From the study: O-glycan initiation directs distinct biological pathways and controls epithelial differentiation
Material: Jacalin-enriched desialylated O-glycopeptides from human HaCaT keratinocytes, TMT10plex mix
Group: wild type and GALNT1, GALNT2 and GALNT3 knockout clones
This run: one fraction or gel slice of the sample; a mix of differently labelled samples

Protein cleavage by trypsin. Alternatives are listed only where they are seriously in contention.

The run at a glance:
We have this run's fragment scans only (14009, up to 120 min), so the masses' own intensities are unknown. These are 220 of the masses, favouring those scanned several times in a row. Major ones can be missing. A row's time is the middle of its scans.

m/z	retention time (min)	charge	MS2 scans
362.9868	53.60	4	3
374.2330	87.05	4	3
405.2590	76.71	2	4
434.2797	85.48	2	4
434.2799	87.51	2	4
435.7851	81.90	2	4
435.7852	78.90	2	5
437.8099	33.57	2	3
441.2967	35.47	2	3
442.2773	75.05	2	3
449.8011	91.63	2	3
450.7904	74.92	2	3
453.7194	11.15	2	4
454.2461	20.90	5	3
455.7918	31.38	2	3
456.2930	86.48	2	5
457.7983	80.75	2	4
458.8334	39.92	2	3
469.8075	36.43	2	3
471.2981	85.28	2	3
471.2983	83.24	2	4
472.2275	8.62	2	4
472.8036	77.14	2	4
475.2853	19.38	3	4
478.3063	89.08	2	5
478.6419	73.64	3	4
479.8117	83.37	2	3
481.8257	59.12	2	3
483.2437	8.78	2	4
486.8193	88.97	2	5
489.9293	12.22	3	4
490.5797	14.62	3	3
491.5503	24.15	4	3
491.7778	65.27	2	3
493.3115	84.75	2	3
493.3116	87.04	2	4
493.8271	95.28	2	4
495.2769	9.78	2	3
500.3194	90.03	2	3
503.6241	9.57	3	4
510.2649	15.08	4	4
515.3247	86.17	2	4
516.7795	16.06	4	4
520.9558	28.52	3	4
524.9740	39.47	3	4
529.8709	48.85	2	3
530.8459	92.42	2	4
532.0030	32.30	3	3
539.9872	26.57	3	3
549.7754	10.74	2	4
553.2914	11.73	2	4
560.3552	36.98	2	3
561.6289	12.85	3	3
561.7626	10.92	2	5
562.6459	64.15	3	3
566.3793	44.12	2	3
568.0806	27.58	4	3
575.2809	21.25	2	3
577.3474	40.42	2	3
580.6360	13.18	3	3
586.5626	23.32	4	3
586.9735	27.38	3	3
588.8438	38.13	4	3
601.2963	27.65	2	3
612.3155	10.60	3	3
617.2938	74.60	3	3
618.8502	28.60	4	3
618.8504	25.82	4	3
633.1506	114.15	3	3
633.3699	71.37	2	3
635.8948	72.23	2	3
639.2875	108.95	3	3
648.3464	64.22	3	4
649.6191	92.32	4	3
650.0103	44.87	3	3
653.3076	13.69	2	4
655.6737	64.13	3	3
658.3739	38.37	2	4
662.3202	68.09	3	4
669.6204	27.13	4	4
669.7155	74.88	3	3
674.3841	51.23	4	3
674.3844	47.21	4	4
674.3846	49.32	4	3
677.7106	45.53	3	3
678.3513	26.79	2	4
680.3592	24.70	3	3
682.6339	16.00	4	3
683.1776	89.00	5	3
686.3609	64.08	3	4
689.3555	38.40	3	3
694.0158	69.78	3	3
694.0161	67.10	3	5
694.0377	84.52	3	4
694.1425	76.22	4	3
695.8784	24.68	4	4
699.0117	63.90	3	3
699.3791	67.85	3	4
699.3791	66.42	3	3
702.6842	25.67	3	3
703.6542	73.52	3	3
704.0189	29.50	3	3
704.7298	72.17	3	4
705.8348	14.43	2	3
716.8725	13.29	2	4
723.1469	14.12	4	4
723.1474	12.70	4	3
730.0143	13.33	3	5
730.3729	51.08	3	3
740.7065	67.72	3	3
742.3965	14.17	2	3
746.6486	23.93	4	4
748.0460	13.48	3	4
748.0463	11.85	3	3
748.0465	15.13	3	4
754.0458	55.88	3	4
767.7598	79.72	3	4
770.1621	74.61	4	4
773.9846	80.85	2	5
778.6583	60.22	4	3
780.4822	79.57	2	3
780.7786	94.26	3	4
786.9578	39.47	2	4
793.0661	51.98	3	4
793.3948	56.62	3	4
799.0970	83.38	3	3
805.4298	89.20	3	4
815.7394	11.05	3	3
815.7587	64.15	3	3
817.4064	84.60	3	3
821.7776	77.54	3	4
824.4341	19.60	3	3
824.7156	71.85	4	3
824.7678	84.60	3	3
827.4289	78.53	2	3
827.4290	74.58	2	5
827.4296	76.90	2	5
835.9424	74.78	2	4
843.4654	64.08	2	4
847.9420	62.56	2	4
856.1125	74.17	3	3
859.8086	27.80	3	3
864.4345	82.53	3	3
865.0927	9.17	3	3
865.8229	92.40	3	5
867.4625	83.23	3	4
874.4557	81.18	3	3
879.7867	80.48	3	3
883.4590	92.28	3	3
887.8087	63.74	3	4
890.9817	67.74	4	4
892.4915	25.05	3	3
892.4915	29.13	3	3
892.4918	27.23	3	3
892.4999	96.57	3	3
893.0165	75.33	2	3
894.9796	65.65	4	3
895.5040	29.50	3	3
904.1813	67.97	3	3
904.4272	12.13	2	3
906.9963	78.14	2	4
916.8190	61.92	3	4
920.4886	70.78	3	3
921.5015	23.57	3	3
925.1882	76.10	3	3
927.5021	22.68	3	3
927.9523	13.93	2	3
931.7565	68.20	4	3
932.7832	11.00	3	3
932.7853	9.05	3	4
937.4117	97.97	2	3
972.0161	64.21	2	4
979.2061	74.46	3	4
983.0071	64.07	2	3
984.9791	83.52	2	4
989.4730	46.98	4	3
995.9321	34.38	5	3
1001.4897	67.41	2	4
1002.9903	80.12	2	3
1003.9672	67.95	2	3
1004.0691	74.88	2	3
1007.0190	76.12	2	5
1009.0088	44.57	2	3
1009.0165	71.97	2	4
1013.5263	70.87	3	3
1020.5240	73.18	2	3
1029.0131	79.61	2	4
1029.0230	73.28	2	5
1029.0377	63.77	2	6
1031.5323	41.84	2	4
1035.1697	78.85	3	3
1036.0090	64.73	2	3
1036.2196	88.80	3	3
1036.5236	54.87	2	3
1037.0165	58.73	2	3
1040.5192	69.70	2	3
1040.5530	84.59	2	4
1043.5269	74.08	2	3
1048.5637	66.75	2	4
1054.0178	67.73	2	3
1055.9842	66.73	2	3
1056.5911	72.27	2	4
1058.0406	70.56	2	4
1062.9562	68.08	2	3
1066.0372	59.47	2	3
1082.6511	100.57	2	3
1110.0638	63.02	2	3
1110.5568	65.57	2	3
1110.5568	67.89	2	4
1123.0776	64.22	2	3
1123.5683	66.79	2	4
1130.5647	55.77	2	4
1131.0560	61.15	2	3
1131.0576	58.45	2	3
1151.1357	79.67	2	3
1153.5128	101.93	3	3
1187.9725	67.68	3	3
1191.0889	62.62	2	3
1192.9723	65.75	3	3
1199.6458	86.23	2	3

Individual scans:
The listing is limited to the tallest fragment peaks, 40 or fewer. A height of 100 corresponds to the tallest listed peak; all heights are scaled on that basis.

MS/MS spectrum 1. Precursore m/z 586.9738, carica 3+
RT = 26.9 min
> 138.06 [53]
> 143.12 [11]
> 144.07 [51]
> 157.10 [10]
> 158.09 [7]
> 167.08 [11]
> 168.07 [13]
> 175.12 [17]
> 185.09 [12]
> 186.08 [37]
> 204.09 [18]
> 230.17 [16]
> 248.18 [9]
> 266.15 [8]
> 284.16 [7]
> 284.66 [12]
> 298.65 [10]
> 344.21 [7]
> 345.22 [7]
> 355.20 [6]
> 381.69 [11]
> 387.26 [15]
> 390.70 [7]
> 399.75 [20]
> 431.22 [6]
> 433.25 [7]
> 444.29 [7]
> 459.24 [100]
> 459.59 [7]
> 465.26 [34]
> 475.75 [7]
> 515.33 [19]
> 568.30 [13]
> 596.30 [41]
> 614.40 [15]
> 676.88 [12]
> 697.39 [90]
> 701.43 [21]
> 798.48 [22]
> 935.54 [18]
Suggested sequence: (+229.16)-GGDHPS(+365.13)VAVGIR
Posterior probability: 0.90
Protein: Alpha-1,6-mannosyl-glycoprotein 2-beta-N-acetylglucosaminyltransferase (MGAT2, Q10469)
What each peak is: y1 = 175.12, y3 = 345.22, y4 = 444.29, y5 = 515.33, y6 = 614.40, y7 = 701.43, y8 = 798.48, y8++ = 399.75, y9 = 935.54, b2 = 344.21, b3 = 459.24, b4 = 596.30, b4++ = 298.65, b6++ = 390.70, b8++ = 475.75, y1-NH3 = 158.09, b6-H2O++ = 381.69, b7-H2O++ = 431.22, a4 = 568.30, oxonium HexNAc fragment = 138.06, oxonium HexNAc fragment = 144.07, oxonium HexNAc-2H2O = 168.07, oxonium HexNAc-H2O = 186.08, oxonium HexNAc = 204.09, Y0+++ = 465.26, Y0++ = 697.39, VG internal = 157.10, PS-H2O internal = 167.08, PS internal = 185.09, PSV-H2O internal = 266.15, PSV internal = 284.16, PSVA internal = 355.20, tag ion = 230.17

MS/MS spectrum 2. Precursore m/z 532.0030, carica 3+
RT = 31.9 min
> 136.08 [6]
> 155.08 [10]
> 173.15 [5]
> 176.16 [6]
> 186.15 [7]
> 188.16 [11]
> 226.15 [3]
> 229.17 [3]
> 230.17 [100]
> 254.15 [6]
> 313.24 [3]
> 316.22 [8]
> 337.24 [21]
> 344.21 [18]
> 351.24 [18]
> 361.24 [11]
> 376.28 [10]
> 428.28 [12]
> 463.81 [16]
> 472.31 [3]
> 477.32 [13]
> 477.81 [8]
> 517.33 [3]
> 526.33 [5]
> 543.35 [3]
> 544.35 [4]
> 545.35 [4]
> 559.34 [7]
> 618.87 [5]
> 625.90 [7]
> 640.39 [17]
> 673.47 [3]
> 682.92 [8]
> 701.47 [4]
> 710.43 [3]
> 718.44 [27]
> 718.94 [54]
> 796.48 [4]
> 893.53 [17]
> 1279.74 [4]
Suggested sequence: (+229.16)-NK(+229.16)PGVYTK(+229.16)
Posterior probability: 0.99
Protein: Serine protease 1 (PRSS1, P00760, Bos taurus) (or a close relative), a common contaminant
What each peak is: y1 = 376.28, y2 = 477.32, y3 = 640.39, y5 = 796.48, y6 = 893.53, y7++ = 625.90, b1 = 344.21, b2 = 701.47, b2++ = 351.24, b4++ = 428.28, b5++ = 477.81, b6++ = 559.34, a1 = 316.22, a2 = 673.47, precursor-NH3+++ = 526.33, PGV internal = 254.15, imm Y = 136.08, tag ion = 230.17

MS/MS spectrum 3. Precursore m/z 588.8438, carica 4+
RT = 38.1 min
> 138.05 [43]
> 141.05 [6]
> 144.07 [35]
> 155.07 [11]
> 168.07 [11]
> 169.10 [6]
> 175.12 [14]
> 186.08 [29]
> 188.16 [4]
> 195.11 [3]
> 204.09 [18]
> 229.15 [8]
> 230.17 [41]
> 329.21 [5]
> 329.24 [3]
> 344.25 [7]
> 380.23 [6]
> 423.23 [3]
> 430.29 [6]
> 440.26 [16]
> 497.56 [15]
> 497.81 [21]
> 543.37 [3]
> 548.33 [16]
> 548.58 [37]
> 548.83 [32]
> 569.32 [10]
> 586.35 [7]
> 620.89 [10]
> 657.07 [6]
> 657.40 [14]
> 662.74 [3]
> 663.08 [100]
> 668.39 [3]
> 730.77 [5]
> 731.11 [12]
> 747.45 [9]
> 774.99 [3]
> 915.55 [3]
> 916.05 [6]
Suggested sequence: none found

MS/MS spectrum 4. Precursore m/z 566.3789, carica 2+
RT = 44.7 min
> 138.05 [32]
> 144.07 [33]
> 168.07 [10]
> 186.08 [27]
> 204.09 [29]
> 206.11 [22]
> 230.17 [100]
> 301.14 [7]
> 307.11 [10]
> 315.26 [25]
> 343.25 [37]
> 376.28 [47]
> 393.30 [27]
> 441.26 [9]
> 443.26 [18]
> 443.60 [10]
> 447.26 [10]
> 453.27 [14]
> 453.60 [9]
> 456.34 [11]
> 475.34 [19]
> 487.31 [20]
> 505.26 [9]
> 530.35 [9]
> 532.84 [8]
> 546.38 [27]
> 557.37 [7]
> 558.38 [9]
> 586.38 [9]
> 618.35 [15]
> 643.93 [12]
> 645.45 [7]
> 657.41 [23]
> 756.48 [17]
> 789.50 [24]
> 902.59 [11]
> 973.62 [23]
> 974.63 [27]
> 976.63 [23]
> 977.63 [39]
Suggested sequence: (+229.16)-LGSVAVK(+229.16)
Posterior probability: 0.95
Protein: Periplakin (PPL, O60437)
What each peak is: y1 = 376.28, y2 = 475.34, y3 = 546.38, y4 = 645.45, y6 = 789.50, b1 = 343.25, b3 = 487.31, b4 = 586.38, b5 = 657.41, b6 = 756.48, a1 = 315.26, a4 = 558.38, precursor-H2O++ = 557.37, tag ion = 230.17

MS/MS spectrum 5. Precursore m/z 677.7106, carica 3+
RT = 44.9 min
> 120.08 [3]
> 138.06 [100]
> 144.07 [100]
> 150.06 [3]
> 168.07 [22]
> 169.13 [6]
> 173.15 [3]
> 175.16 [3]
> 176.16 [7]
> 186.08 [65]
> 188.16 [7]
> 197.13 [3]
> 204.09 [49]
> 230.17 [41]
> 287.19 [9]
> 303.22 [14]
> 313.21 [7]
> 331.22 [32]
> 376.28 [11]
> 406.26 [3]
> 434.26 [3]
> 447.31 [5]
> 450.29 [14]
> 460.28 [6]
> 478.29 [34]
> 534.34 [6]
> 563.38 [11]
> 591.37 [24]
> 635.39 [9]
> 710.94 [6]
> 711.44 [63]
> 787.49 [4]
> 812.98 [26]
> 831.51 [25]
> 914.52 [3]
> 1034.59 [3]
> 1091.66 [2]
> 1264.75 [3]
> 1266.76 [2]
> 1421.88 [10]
Suggested sequence: (+229.16)-TFIPVTSAK(+229.16), carrying O-linked sugar of composition HexNAc3 (+609.238 Da) at an undetermined site
Posterior probability: 0.90
Protein: CD44 antigen (CD44, P16070)
What each peak is: y1 = 376.28, y2 = 447.31, y3 = 534.34, y4 = 635.39, y6 = 831.51, y8 = 1091.66, b1 = 331.22, b2 = 478.29, b3 = 591.37, b5 = 787.49, b2-H2O = 460.28, a1 = 303.22, a2 = 450.29, a3 = 563.38, oxonium HexNAc fragment = 138.06, oxonium HexNAc fragment = 144.07, oxonium HexNAc-2H2O = 168.07, oxonium HexNAc-H2O = 186.08, oxonium HexNAc = 204.09, Y0++ = 711.44, Y1++ = 812.98, Y0 = 1421.88, PV-CO internal = 169.13, PV internal = 197.13, imm F = 120.08, tag ion = 230.17

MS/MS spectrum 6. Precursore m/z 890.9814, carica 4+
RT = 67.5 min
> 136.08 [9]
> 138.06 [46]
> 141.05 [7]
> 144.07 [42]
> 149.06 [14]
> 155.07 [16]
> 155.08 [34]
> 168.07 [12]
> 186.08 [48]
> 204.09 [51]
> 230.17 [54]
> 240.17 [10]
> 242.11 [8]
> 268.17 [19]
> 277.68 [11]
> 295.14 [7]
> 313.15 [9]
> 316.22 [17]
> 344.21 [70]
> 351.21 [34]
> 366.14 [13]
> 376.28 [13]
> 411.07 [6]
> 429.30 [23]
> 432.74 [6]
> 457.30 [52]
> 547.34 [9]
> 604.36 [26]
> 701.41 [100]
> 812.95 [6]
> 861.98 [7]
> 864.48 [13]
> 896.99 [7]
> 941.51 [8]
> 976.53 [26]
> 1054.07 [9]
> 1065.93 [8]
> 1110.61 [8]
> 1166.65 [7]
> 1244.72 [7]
Suggested sequence: no peptide assigned

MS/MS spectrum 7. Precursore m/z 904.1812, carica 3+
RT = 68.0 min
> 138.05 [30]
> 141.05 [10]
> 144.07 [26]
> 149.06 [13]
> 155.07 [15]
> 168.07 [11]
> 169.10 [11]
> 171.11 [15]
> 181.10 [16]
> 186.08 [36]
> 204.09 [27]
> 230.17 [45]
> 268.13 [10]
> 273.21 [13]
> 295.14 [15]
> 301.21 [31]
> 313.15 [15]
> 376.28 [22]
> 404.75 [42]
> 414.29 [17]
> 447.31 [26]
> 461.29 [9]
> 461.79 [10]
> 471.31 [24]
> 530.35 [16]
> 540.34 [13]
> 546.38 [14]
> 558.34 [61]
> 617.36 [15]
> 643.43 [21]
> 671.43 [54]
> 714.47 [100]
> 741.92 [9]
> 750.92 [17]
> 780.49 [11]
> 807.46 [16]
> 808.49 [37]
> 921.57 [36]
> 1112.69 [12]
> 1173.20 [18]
Suggested sequence: (+229.16)-ALGSLHLPTNPTSLPAVAK(+229.16) and O-linked sugar of composition HexNAc1Hex1 (+365.132 Da), position not fixed by the fragments
Posterior probability: 0.90
Protein: Lysosomal Pro-X carboxypeptidase (PRCP, P42785)
What each peak is: y1 = 376.28, y2 = 447.31, y3 = 546.38, y5 = 714.47, y9 = 1112.69, b1 = 301.21, b2 = 414.29, b3 = 471.31, b4 = 558.34, b5 = 671.43, b6 = 808.49, b6++ = 404.75, b7 = 921.57, b7++ = 461.29, b10++ = 617.36, b4-H2O = 540.34, b13-H2O++ = 750.92, b14-H2O++ = 807.46, a1 = 273.21, a4 = 530.35, a5 = 643.43, a6 = 780.49, oxonium HexNAc fragment = 138.05, oxonium HexNAc fragment = 144.07, oxonium HexNAc-2H2O = 168.07, oxonium HexNAc-H2O = 186.08, oxonium HexNAc = 204.09, Y0++ = 1173.20, PA internal = 169.10, LG internal = 171.11, PTN-H2O internal = 295.14, PTN internal = 313.15, tag ion = 230.17, b7++ M+1 = 461.79

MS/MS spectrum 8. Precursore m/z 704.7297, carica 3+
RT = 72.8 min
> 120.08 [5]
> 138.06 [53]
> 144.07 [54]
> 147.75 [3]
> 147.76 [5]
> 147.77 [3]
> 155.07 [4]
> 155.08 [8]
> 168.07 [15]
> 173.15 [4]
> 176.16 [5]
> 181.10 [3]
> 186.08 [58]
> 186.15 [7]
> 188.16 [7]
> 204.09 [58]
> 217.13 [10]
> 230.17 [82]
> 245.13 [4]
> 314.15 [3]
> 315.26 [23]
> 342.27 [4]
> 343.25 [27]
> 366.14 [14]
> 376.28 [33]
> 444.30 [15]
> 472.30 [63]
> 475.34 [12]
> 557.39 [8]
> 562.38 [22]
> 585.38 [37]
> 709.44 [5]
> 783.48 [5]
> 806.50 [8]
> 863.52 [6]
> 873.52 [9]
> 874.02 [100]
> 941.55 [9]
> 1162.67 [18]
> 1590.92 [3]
Suggested sequence: (+229.16)-IELPTTGPFSVK(+229.16) plus O-linked sugar of composition HexNAc1Hex1 (+365.132 Da), site not determined
Posterior probability: 0.90
Protein: Isoform 2 of TGF-beta receptor type-1 (TGFBR1, P36897-2)
What each peak is: y1 = 376.28, y2 = 475.34, y3 = 562.38, y4 = 709.44, y5 = 806.50, y6 = 863.52, y9 = 1162.67, b1 = 343.25, b2 = 472.30, b3 = 585.38, b5 = 783.48, b7 = 941.55, a1 = 315.26, a2 = 444.30, a3 = 557.39, oxonium HexNAc fragment = 138.06, oxonium HexNAc fragment = 144.07, oxonium HexNAc-2H2O = 168.07, oxonium HexNAc-H2O = 186.08, oxonium HexNAc = 204.09, oxonium HexHexNAc = 366.14, Y0++ = 874.02, GP internal = 155.08, PF-CO internal = 217.13, PF internal = 245.13, imm F = 120.08, tag ion = 230.17

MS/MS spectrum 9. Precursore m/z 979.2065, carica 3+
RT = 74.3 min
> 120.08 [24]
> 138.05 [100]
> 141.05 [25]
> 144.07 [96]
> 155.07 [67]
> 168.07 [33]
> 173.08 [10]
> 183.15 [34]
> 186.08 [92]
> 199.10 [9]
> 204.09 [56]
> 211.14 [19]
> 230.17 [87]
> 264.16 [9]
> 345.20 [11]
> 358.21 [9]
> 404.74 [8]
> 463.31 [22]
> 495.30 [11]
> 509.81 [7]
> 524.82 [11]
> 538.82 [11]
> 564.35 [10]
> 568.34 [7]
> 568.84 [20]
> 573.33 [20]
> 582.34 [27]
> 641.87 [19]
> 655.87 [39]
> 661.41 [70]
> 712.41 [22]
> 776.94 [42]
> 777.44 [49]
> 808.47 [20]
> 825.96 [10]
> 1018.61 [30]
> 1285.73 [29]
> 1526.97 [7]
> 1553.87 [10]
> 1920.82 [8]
Suggested sequence: (+229.16)-DK(+229.16)ISSSSFIEPIFPTSK(+229.16), carrying O-linked sugar of composition HexNAc1Hex1 (+365.132 Da) at an undetermined site
Posterior probability: 0.90
Protein: Protein O-mannosyl-transferase TMTC3 (TMTC3, Q6ZXV5)
What each peak is: y2 = 463.31, y3 = 564.35, y4 = 661.41, y5 = 808.47, y5++ = 404.74, y7 = 1018.61, y7++ = 509.81, b1 = 345.20, b5++ = 495.30, b6++ = 538.82, b7++ = 582.34, b8++ = 655.87, b9++ = 712.41, b10++ = 776.94, b7-H2O++ = 573.33, oxonium HexNAc fragment = 138.05, oxonium HexNAc fragment = 144.07, oxonium HexNAc-2H2O = 168.07, oxonium HexNAc-H2O = 186.08, oxonium HexNAc = 204.09, Y0++ = 1285.73, PI-CO internal = 183.15, PI internal = 211.14, PIF internal = 358.21, imm F = 120.08, tag ion = 230.17, b10++ M+1 = 777.44

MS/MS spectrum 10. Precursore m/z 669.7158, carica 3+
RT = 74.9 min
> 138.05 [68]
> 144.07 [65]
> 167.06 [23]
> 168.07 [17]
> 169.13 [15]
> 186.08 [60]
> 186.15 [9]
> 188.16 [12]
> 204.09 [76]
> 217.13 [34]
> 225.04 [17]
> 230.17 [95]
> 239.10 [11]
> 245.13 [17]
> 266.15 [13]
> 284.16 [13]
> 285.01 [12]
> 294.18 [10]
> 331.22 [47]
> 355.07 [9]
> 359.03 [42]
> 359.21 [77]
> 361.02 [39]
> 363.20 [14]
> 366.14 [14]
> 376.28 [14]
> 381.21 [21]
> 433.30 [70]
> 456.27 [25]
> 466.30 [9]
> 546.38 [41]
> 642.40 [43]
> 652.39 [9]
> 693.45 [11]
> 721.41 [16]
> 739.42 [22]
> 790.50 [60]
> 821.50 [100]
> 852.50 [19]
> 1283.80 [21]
Suggested sequence: (+229.16)-EPPVS(+365.13)LPFLGK(+229.16)
Posterior probability: 0.90
Protein: GPI ethanolamine phosphate transferase 3, catalytic subunit (PIGO, Q8TEQ8)
What each peak is: y1 = 376.28, y2 = 433.30, y3 = 546.38, y4 = 693.45, y5 = 790.50, y10 = 1283.80, y10++ = 642.40, b1 = 359.21, b2 = 456.27, b4 = 652.39, b5 = 739.42, b6 = 852.50, b5-H2O = 721.41, a1 = 331.22, oxonium HexNAc fragment = 138.05, oxonium HexNAc fragment = 144.07, oxonium HexNAc-2H2O = 168.07, oxonium HexNAc-H2O = 186.08, oxonium HexNAc = 204.09, oxonium HexHexNAc = 366.14, Y0++ = 821.50, PF-CO internal = 217.13, PF internal = 245.13, PVS-H2O internal = 266.15, PVS internal = 284.16, PPV internal = 294.18, PPVS internal = 381.21, tag ion = 230.17

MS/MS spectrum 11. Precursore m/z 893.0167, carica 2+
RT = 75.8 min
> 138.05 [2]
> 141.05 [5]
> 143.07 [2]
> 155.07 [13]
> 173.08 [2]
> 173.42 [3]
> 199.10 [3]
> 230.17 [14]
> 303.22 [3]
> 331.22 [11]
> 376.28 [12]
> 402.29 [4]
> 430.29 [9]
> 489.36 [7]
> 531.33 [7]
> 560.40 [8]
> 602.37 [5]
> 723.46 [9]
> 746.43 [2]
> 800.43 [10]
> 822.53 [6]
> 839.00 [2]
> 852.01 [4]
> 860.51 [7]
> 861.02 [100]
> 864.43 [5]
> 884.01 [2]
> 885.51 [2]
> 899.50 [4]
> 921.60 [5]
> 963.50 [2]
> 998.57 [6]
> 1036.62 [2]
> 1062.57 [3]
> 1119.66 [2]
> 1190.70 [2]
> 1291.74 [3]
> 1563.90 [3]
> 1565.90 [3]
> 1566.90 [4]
Suggested sequence: (+229.16)-TVTAM(+15.99)DVVYALK(+229.16)
Posterior probability: 0.99
Protein: Histone H4 (H4C1, P62805)
What each peak is: y1 = 376.28, y2 = 489.36, y3 = 560.40, y4 = 723.46, y5 = 822.53, y6 = 921.60, y7 = 1036.62, b1 = 331.22, b2 = 430.29, b3 = 531.33, b4 = 602.37, b6 = 864.43, b7 = 963.50, b8 = 1062.57, y8-CH4SO = 1119.66, y9-CH4SO = 1190.70, y10-CH4SO = 1291.74, b6-CH4SO = 800.43, b7-CH4SO = 899.50, b8-CH4SO = 998.57, a1 = 303.22, a2 = 402.29, precursor-CH4SO++ = 861.02, precursor-H2O++ = 884.01, tag ion = 230.17

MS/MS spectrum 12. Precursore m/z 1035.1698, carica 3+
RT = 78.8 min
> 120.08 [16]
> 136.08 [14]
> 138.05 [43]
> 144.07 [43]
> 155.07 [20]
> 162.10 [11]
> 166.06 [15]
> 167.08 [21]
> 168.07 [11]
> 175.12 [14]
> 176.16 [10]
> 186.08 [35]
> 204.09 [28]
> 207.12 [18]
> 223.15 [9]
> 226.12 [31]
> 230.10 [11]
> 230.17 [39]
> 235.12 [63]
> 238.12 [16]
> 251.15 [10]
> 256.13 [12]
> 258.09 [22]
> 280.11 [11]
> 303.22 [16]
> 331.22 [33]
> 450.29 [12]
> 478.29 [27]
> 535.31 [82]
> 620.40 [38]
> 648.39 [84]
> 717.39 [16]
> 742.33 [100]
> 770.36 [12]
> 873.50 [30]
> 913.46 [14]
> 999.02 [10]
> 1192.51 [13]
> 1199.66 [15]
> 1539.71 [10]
Suggested sequence: (+229.16)-TFGIPQPSAAPHLSTFDPC(+57.02)FYR, carrying O-linked sugar of composition HexNAc1Hex1 (+365.132 Da) at an undetermined site
Posterior probability: 0.90
Protein: UDP-GlcNAc:betaGal beta-1,3-N-acetylglucosaminyltransferase 9 (B3GNT9, Q6UX72)
What each peak is: y1 = 175.12, y5 = 742.33, y9 = 1192.51, y12 = 1539.71, y12++ = 770.36, b1 = 331.22, b2 = 478.29, b3 = 535.31, b4 = 648.39, b6 = 873.50, b10 = 1199.66, b12++ = 717.39, b17++ = 999.02, a1 = 303.22, a2 = 450.29, a4 = 620.40, oxonium HexNAc fragment = 138.05, oxonium HexNAc fragment = 144.07, oxonium HexNAc-2H2O = 168.07, oxonium HexNAc-H2O = 186.08, oxonium HexNAc = 204.09, Y0+++ = 913.46, PH-CO internal = 207.12, HL-CO internal = 223.15, PQ internal = 226.12, PC(+57.02)-CO internal = 230.10, PH internal = 235.12, PSA-H2O internal = 238.12, HL internal = 251.15, PSA internal = 256.13, PC(+57.02) internal = 258.09, imm F = 120.08, imm Y = 136.08, tag ion = 230.17

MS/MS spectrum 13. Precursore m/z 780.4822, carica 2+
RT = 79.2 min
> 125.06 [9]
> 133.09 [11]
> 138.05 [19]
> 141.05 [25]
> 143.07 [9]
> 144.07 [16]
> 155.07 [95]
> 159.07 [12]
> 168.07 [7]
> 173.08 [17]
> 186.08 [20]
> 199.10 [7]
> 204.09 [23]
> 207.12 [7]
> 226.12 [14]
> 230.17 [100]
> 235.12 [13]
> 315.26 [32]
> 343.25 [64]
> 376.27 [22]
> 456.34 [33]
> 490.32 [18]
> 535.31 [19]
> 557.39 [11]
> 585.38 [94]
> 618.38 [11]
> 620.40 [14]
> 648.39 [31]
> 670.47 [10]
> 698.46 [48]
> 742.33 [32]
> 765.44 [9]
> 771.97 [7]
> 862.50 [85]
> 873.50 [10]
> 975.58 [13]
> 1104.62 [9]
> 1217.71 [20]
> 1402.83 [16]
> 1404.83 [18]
Suggested sequence: (+229.16)-IIELPFQNK(+229.16)
Posterior probability: 0.99
Protein: Serpin B5 (SERPINB5, P36952)
What each peak is: y1 = 376.27, y2 = 490.32, y3 = 618.38, y4 = 765.44, y5 = 862.50, y6 = 975.58, y7 = 1104.62, y8 = 1217.71, b1 = 343.25, b2 = 456.34, b3 = 585.38, b4 = 698.46, a1 = 315.26, a3 = 557.39, a4 = 670.47, precursor-NH3++ = 771.97, tag ion = 230.17

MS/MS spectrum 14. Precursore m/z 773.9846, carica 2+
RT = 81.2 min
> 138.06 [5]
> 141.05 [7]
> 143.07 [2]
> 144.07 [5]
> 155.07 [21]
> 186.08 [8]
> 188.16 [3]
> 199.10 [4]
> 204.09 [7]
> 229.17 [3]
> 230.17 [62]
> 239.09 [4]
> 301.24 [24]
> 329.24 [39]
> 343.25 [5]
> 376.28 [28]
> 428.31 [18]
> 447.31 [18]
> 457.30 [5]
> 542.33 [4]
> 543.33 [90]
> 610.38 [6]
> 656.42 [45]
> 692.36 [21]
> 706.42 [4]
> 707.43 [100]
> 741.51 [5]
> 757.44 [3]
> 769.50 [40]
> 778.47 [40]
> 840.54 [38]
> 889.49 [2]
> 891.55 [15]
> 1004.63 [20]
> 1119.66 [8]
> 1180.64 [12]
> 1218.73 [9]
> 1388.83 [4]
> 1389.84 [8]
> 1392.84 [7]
Suggested sequence: (+229.16)-VVDLLAPYAK(+229.16)
Posterior probability: 0.99
Protein: ATP synthase F(1) complex subunit beta, mitochondrial (ATP5F1B, P06576)
What each peak is: y1 = 376.28, y2 = 447.31, y3 = 610.38, y4 = 707.43, y5 = 778.47, y6 = 891.55, y7 = 1004.63, y8 = 1119.66, y9 = 1218.73, b1 = 329.24, b2 = 428.31, b3 = 543.33, b4 = 656.42, b5 = 769.50, b6 = 840.54, a1 = 301.24, a5 = 741.51, tag ion = 230.17

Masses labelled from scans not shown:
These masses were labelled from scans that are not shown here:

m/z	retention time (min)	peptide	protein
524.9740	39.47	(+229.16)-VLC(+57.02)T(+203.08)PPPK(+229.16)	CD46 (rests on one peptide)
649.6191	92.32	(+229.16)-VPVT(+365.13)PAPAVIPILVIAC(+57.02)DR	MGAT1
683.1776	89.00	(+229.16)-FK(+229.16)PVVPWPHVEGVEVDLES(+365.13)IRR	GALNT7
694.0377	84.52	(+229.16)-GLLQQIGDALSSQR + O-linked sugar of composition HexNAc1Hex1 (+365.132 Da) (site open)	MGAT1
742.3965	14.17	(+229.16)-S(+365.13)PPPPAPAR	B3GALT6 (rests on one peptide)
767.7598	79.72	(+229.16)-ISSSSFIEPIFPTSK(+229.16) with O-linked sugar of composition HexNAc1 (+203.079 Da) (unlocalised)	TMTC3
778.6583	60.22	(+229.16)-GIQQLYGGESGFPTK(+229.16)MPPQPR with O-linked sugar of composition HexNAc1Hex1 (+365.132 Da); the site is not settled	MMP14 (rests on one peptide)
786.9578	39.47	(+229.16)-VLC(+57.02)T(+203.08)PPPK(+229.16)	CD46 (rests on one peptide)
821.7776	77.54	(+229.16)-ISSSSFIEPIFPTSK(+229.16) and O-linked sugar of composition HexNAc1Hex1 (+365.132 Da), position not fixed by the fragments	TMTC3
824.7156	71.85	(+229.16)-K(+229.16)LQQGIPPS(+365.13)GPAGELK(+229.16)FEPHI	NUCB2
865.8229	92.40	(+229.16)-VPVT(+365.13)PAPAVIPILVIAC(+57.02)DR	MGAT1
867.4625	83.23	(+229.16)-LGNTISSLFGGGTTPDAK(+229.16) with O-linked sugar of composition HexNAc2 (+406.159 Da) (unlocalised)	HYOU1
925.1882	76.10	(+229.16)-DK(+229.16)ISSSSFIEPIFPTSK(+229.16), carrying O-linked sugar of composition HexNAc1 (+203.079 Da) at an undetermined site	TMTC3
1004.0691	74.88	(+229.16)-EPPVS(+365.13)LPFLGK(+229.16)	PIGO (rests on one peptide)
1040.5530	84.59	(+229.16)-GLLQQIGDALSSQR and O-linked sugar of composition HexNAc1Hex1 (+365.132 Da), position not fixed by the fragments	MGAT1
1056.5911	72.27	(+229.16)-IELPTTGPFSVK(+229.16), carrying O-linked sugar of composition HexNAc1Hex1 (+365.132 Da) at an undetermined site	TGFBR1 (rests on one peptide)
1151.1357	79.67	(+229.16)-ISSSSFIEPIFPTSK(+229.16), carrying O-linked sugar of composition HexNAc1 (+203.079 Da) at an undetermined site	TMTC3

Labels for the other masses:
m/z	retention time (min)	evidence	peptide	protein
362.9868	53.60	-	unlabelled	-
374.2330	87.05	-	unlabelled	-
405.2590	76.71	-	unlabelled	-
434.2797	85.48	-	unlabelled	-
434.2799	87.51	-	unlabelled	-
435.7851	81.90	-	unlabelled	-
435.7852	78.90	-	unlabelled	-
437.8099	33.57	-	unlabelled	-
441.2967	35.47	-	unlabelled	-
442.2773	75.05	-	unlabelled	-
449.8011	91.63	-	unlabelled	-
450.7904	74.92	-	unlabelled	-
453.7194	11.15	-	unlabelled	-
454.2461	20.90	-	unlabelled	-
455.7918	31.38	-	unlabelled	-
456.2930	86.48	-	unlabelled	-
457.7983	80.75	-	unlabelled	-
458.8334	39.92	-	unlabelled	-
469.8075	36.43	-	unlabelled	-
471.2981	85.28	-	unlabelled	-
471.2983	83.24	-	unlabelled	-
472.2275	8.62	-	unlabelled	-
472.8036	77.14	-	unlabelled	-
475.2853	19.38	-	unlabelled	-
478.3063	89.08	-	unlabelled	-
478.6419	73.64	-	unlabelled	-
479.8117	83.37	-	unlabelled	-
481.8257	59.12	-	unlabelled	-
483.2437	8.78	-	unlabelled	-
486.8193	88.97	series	likely an ethoxylated polymer, one of a series with steps of C2H4O	-
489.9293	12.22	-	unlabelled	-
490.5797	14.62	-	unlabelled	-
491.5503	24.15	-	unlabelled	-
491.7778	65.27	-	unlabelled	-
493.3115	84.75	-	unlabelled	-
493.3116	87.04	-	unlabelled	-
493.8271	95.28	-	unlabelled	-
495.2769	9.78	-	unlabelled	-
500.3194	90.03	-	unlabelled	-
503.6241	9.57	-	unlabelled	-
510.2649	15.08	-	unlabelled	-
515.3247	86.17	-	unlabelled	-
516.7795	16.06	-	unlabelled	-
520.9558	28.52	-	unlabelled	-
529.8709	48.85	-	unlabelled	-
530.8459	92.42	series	likely an ethoxylated polymer, one of a series with steps of C2H4O	-
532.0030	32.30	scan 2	(+229.16)-NK(+229.16)PGVYTK(+229.16)	PRSS1 of Bos taurus (or a close relative), a contaminant
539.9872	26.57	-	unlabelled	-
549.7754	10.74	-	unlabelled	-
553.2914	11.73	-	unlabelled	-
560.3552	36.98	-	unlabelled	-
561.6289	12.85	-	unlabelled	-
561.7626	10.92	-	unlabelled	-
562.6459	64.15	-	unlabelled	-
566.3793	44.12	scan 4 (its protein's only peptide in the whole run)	(+229.16)-LGSVAVK(+229.16)	PPL (rests on one peptide)
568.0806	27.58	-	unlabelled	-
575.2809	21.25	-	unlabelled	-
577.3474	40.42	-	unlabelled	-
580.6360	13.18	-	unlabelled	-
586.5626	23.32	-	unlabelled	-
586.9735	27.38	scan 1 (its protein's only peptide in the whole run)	(+229.16)-GGDHPS(+365.13)VAVGIR	MGAT2 (rests on one peptide)
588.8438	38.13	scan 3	unlabelled	-
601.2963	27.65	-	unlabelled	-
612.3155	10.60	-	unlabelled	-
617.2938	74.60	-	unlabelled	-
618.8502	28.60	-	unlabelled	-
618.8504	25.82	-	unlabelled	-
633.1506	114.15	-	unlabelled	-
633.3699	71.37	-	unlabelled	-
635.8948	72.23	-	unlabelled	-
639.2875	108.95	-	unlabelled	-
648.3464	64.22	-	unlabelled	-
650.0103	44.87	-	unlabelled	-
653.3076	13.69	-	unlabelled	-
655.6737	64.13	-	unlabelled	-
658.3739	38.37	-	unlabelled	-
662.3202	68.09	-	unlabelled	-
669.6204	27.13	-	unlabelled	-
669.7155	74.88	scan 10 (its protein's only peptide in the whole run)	(+229.16)-EPPVS(+365.13)LPFLGK(+229.16)	PIGO (rests on one peptide)
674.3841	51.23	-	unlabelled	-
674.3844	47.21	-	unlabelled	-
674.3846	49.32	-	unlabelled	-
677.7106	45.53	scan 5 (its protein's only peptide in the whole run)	(+229.16)-TFIPVTSAK(+229.16) + O-linked sugar of composition HexNAc3 (+609.238 Da) (site open)	CD44 (rests on one peptide)
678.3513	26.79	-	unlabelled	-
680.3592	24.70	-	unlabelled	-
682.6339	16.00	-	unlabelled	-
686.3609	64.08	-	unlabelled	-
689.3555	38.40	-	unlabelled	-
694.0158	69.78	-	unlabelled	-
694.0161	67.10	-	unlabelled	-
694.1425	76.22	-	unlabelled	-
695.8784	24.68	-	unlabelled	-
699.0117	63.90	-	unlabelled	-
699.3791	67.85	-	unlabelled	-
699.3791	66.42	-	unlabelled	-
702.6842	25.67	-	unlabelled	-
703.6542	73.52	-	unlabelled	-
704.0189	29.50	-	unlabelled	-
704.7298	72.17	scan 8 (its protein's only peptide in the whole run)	(+229.16)-IELPTTGPFSVK(+229.16) with O-linked sugar of composition HexNAc1Hex1 (+365.132 Da); the site is not settled	TGFBR1 (rests on one peptide)
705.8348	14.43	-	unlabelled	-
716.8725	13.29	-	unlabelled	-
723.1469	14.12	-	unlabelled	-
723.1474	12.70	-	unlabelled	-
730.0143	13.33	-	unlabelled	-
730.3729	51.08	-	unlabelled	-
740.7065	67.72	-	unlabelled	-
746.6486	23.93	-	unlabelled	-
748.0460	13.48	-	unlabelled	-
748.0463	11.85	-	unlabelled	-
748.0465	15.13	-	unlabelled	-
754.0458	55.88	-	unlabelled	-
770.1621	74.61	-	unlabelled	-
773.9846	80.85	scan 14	(+229.16)-VVDLLAPYAK(+229.16)	ATP5F1B
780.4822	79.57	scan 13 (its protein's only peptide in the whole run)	(+229.16)-IIELPFQNK(+229.16)	SERPINB5 (rests on one peptide)
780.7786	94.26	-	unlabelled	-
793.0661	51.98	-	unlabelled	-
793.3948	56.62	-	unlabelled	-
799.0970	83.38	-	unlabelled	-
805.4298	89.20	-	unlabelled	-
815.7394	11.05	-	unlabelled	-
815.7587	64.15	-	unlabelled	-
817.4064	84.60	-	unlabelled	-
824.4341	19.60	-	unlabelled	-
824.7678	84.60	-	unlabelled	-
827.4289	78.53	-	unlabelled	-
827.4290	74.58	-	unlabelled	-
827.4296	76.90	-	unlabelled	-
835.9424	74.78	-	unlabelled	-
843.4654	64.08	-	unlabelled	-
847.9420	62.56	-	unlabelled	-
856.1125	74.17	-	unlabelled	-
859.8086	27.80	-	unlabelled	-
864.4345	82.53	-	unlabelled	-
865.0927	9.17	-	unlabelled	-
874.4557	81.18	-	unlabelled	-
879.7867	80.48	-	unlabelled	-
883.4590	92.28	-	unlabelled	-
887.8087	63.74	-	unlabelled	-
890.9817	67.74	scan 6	unlabelled	-
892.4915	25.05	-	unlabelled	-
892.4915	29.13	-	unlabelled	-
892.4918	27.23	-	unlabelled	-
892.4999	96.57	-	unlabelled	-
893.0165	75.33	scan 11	(+229.16)-TVTAM(+15.99)DVVYALK(+229.16)	H4C1
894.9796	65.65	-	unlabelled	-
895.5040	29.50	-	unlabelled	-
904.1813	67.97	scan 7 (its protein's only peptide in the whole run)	(+229.16)-ALGSLHLPTNPTSLPAVAK(+229.16) and O-linked sugar of composition HexNAc1Hex1 (+365.132 Da), position not fixed by the fragments	PRCP (rests on one peptide)
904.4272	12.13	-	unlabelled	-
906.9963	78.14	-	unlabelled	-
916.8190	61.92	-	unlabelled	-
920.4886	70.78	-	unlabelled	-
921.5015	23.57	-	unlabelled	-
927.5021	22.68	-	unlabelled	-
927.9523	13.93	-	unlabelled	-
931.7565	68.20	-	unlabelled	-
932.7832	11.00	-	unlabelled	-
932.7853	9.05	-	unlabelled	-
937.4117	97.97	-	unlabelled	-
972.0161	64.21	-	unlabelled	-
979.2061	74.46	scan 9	(+229.16)-DK(+229.16)ISSSSFIEPIFPTSK(+229.16) plus O-linked sugar of composition HexNAc1Hex1 (+365.132 Da), site not determined	TMTC3
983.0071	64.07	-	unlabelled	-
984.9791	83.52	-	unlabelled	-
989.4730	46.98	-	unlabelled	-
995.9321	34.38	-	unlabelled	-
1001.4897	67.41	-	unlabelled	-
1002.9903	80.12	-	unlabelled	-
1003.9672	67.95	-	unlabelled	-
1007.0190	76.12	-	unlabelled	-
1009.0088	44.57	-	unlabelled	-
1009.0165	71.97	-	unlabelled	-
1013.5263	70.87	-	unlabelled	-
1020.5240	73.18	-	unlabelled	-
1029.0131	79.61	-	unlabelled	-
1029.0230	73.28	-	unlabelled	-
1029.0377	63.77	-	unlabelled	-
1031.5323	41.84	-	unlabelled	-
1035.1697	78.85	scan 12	(+229.16)-TFGIPQPSAAPHLSTFDPC(+57.02)FYR + O-linked sugar of composition HexNAc1Hex1 (+365.132 Da) (site open)	B3GNT9
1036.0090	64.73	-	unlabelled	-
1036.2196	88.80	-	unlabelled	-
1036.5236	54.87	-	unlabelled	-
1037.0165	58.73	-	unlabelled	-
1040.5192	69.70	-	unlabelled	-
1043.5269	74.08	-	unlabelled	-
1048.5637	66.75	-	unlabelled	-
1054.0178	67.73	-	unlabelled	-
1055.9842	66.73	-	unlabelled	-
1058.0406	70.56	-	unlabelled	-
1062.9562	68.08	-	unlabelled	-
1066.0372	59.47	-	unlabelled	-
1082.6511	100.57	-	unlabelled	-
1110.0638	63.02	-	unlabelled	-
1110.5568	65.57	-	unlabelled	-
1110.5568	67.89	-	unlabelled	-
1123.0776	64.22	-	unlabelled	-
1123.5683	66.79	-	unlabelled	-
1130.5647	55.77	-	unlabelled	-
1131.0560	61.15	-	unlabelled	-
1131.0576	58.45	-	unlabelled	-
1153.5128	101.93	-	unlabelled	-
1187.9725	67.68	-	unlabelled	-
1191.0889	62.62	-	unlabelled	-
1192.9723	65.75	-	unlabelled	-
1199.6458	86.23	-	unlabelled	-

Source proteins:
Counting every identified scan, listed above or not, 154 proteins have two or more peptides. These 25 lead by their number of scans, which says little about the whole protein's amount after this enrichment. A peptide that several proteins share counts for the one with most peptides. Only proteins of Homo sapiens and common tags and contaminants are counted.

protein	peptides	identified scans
Polypeptide N-acetylgalactosaminyltransferase 5 (GALNT5, Q7Z7M9)	8	25
Hypoxia up-regulated protein 1 (HYOU1, Q9Y4L1)	4	24
Alpha-1,3-mannosyl-glycoprotein 2-beta-N-acetylglucosaminyltransferase (MGAT1, P26572)	3	24
Nucleobindin-2 (NUCB2, P80303)	2	24
Prosaposin (PSAP, P07602)	3	21
Histone H2B type 1-D (H2BC5, P58876) (or a close relative)	5	17
Keratin, type II cytoskeletal 5 (KRT5, P13647)	7	16
Histone H4 (H4C1, P62805)	5	14
Alpha-N-acetylgalactosaminide alpha-2,6-sialyltransferase 1 (ST6GALNAC1, Q9NSC7)	5	14
Neuroblast differentiation-associated protein AHNAK (AHNAK, Q09666)	10	13
Protein O-mannosyl-transferase TMTC3 (TMTC3, Q6ZXV5)	3	13
Actin, cytoplasmic 2 (ACTG1, P63261) (or a close relative)	5	11
Nucleolar and coiled-body phosphoprotein 1 (NOLC1, Q14978)	9	10
Sodium/potassium-transporting ATPase subunit alpha-1 (ATP1A1, P05023)	7	9
Histone H1.4 (H1-4, P10412)	6	9
Golgi integral membrane protein 4 (GOLIM4, O00461)	4	9
Heat shock protein HSP 90-beta (HSP90AB1, P08238)	6	8
Dermatan-sulfate epimerase (DSE, Q9UL01)	3	8
ATP synthase F(1) complex subunit beta, mitochondrial (ATP5F1B, P06576)	2	8
Polypeptide N-acetylgalactosaminyltransferase 2 (GALNT2, Q10471)	2	8
Uncharacterized protein KIAA2013 (KIAA2013, Q8IYS2)	2	8
Histone H2A type 1-A (H2AC1, Q96QV6) (or a close relative)	5	7
ADP/ATP translocase 2 (SLC25A5, P05141)	4	7
Agrin (AGRN, O00468)	3	7
Histone H3.3 (H3-3A, P84243)	6	6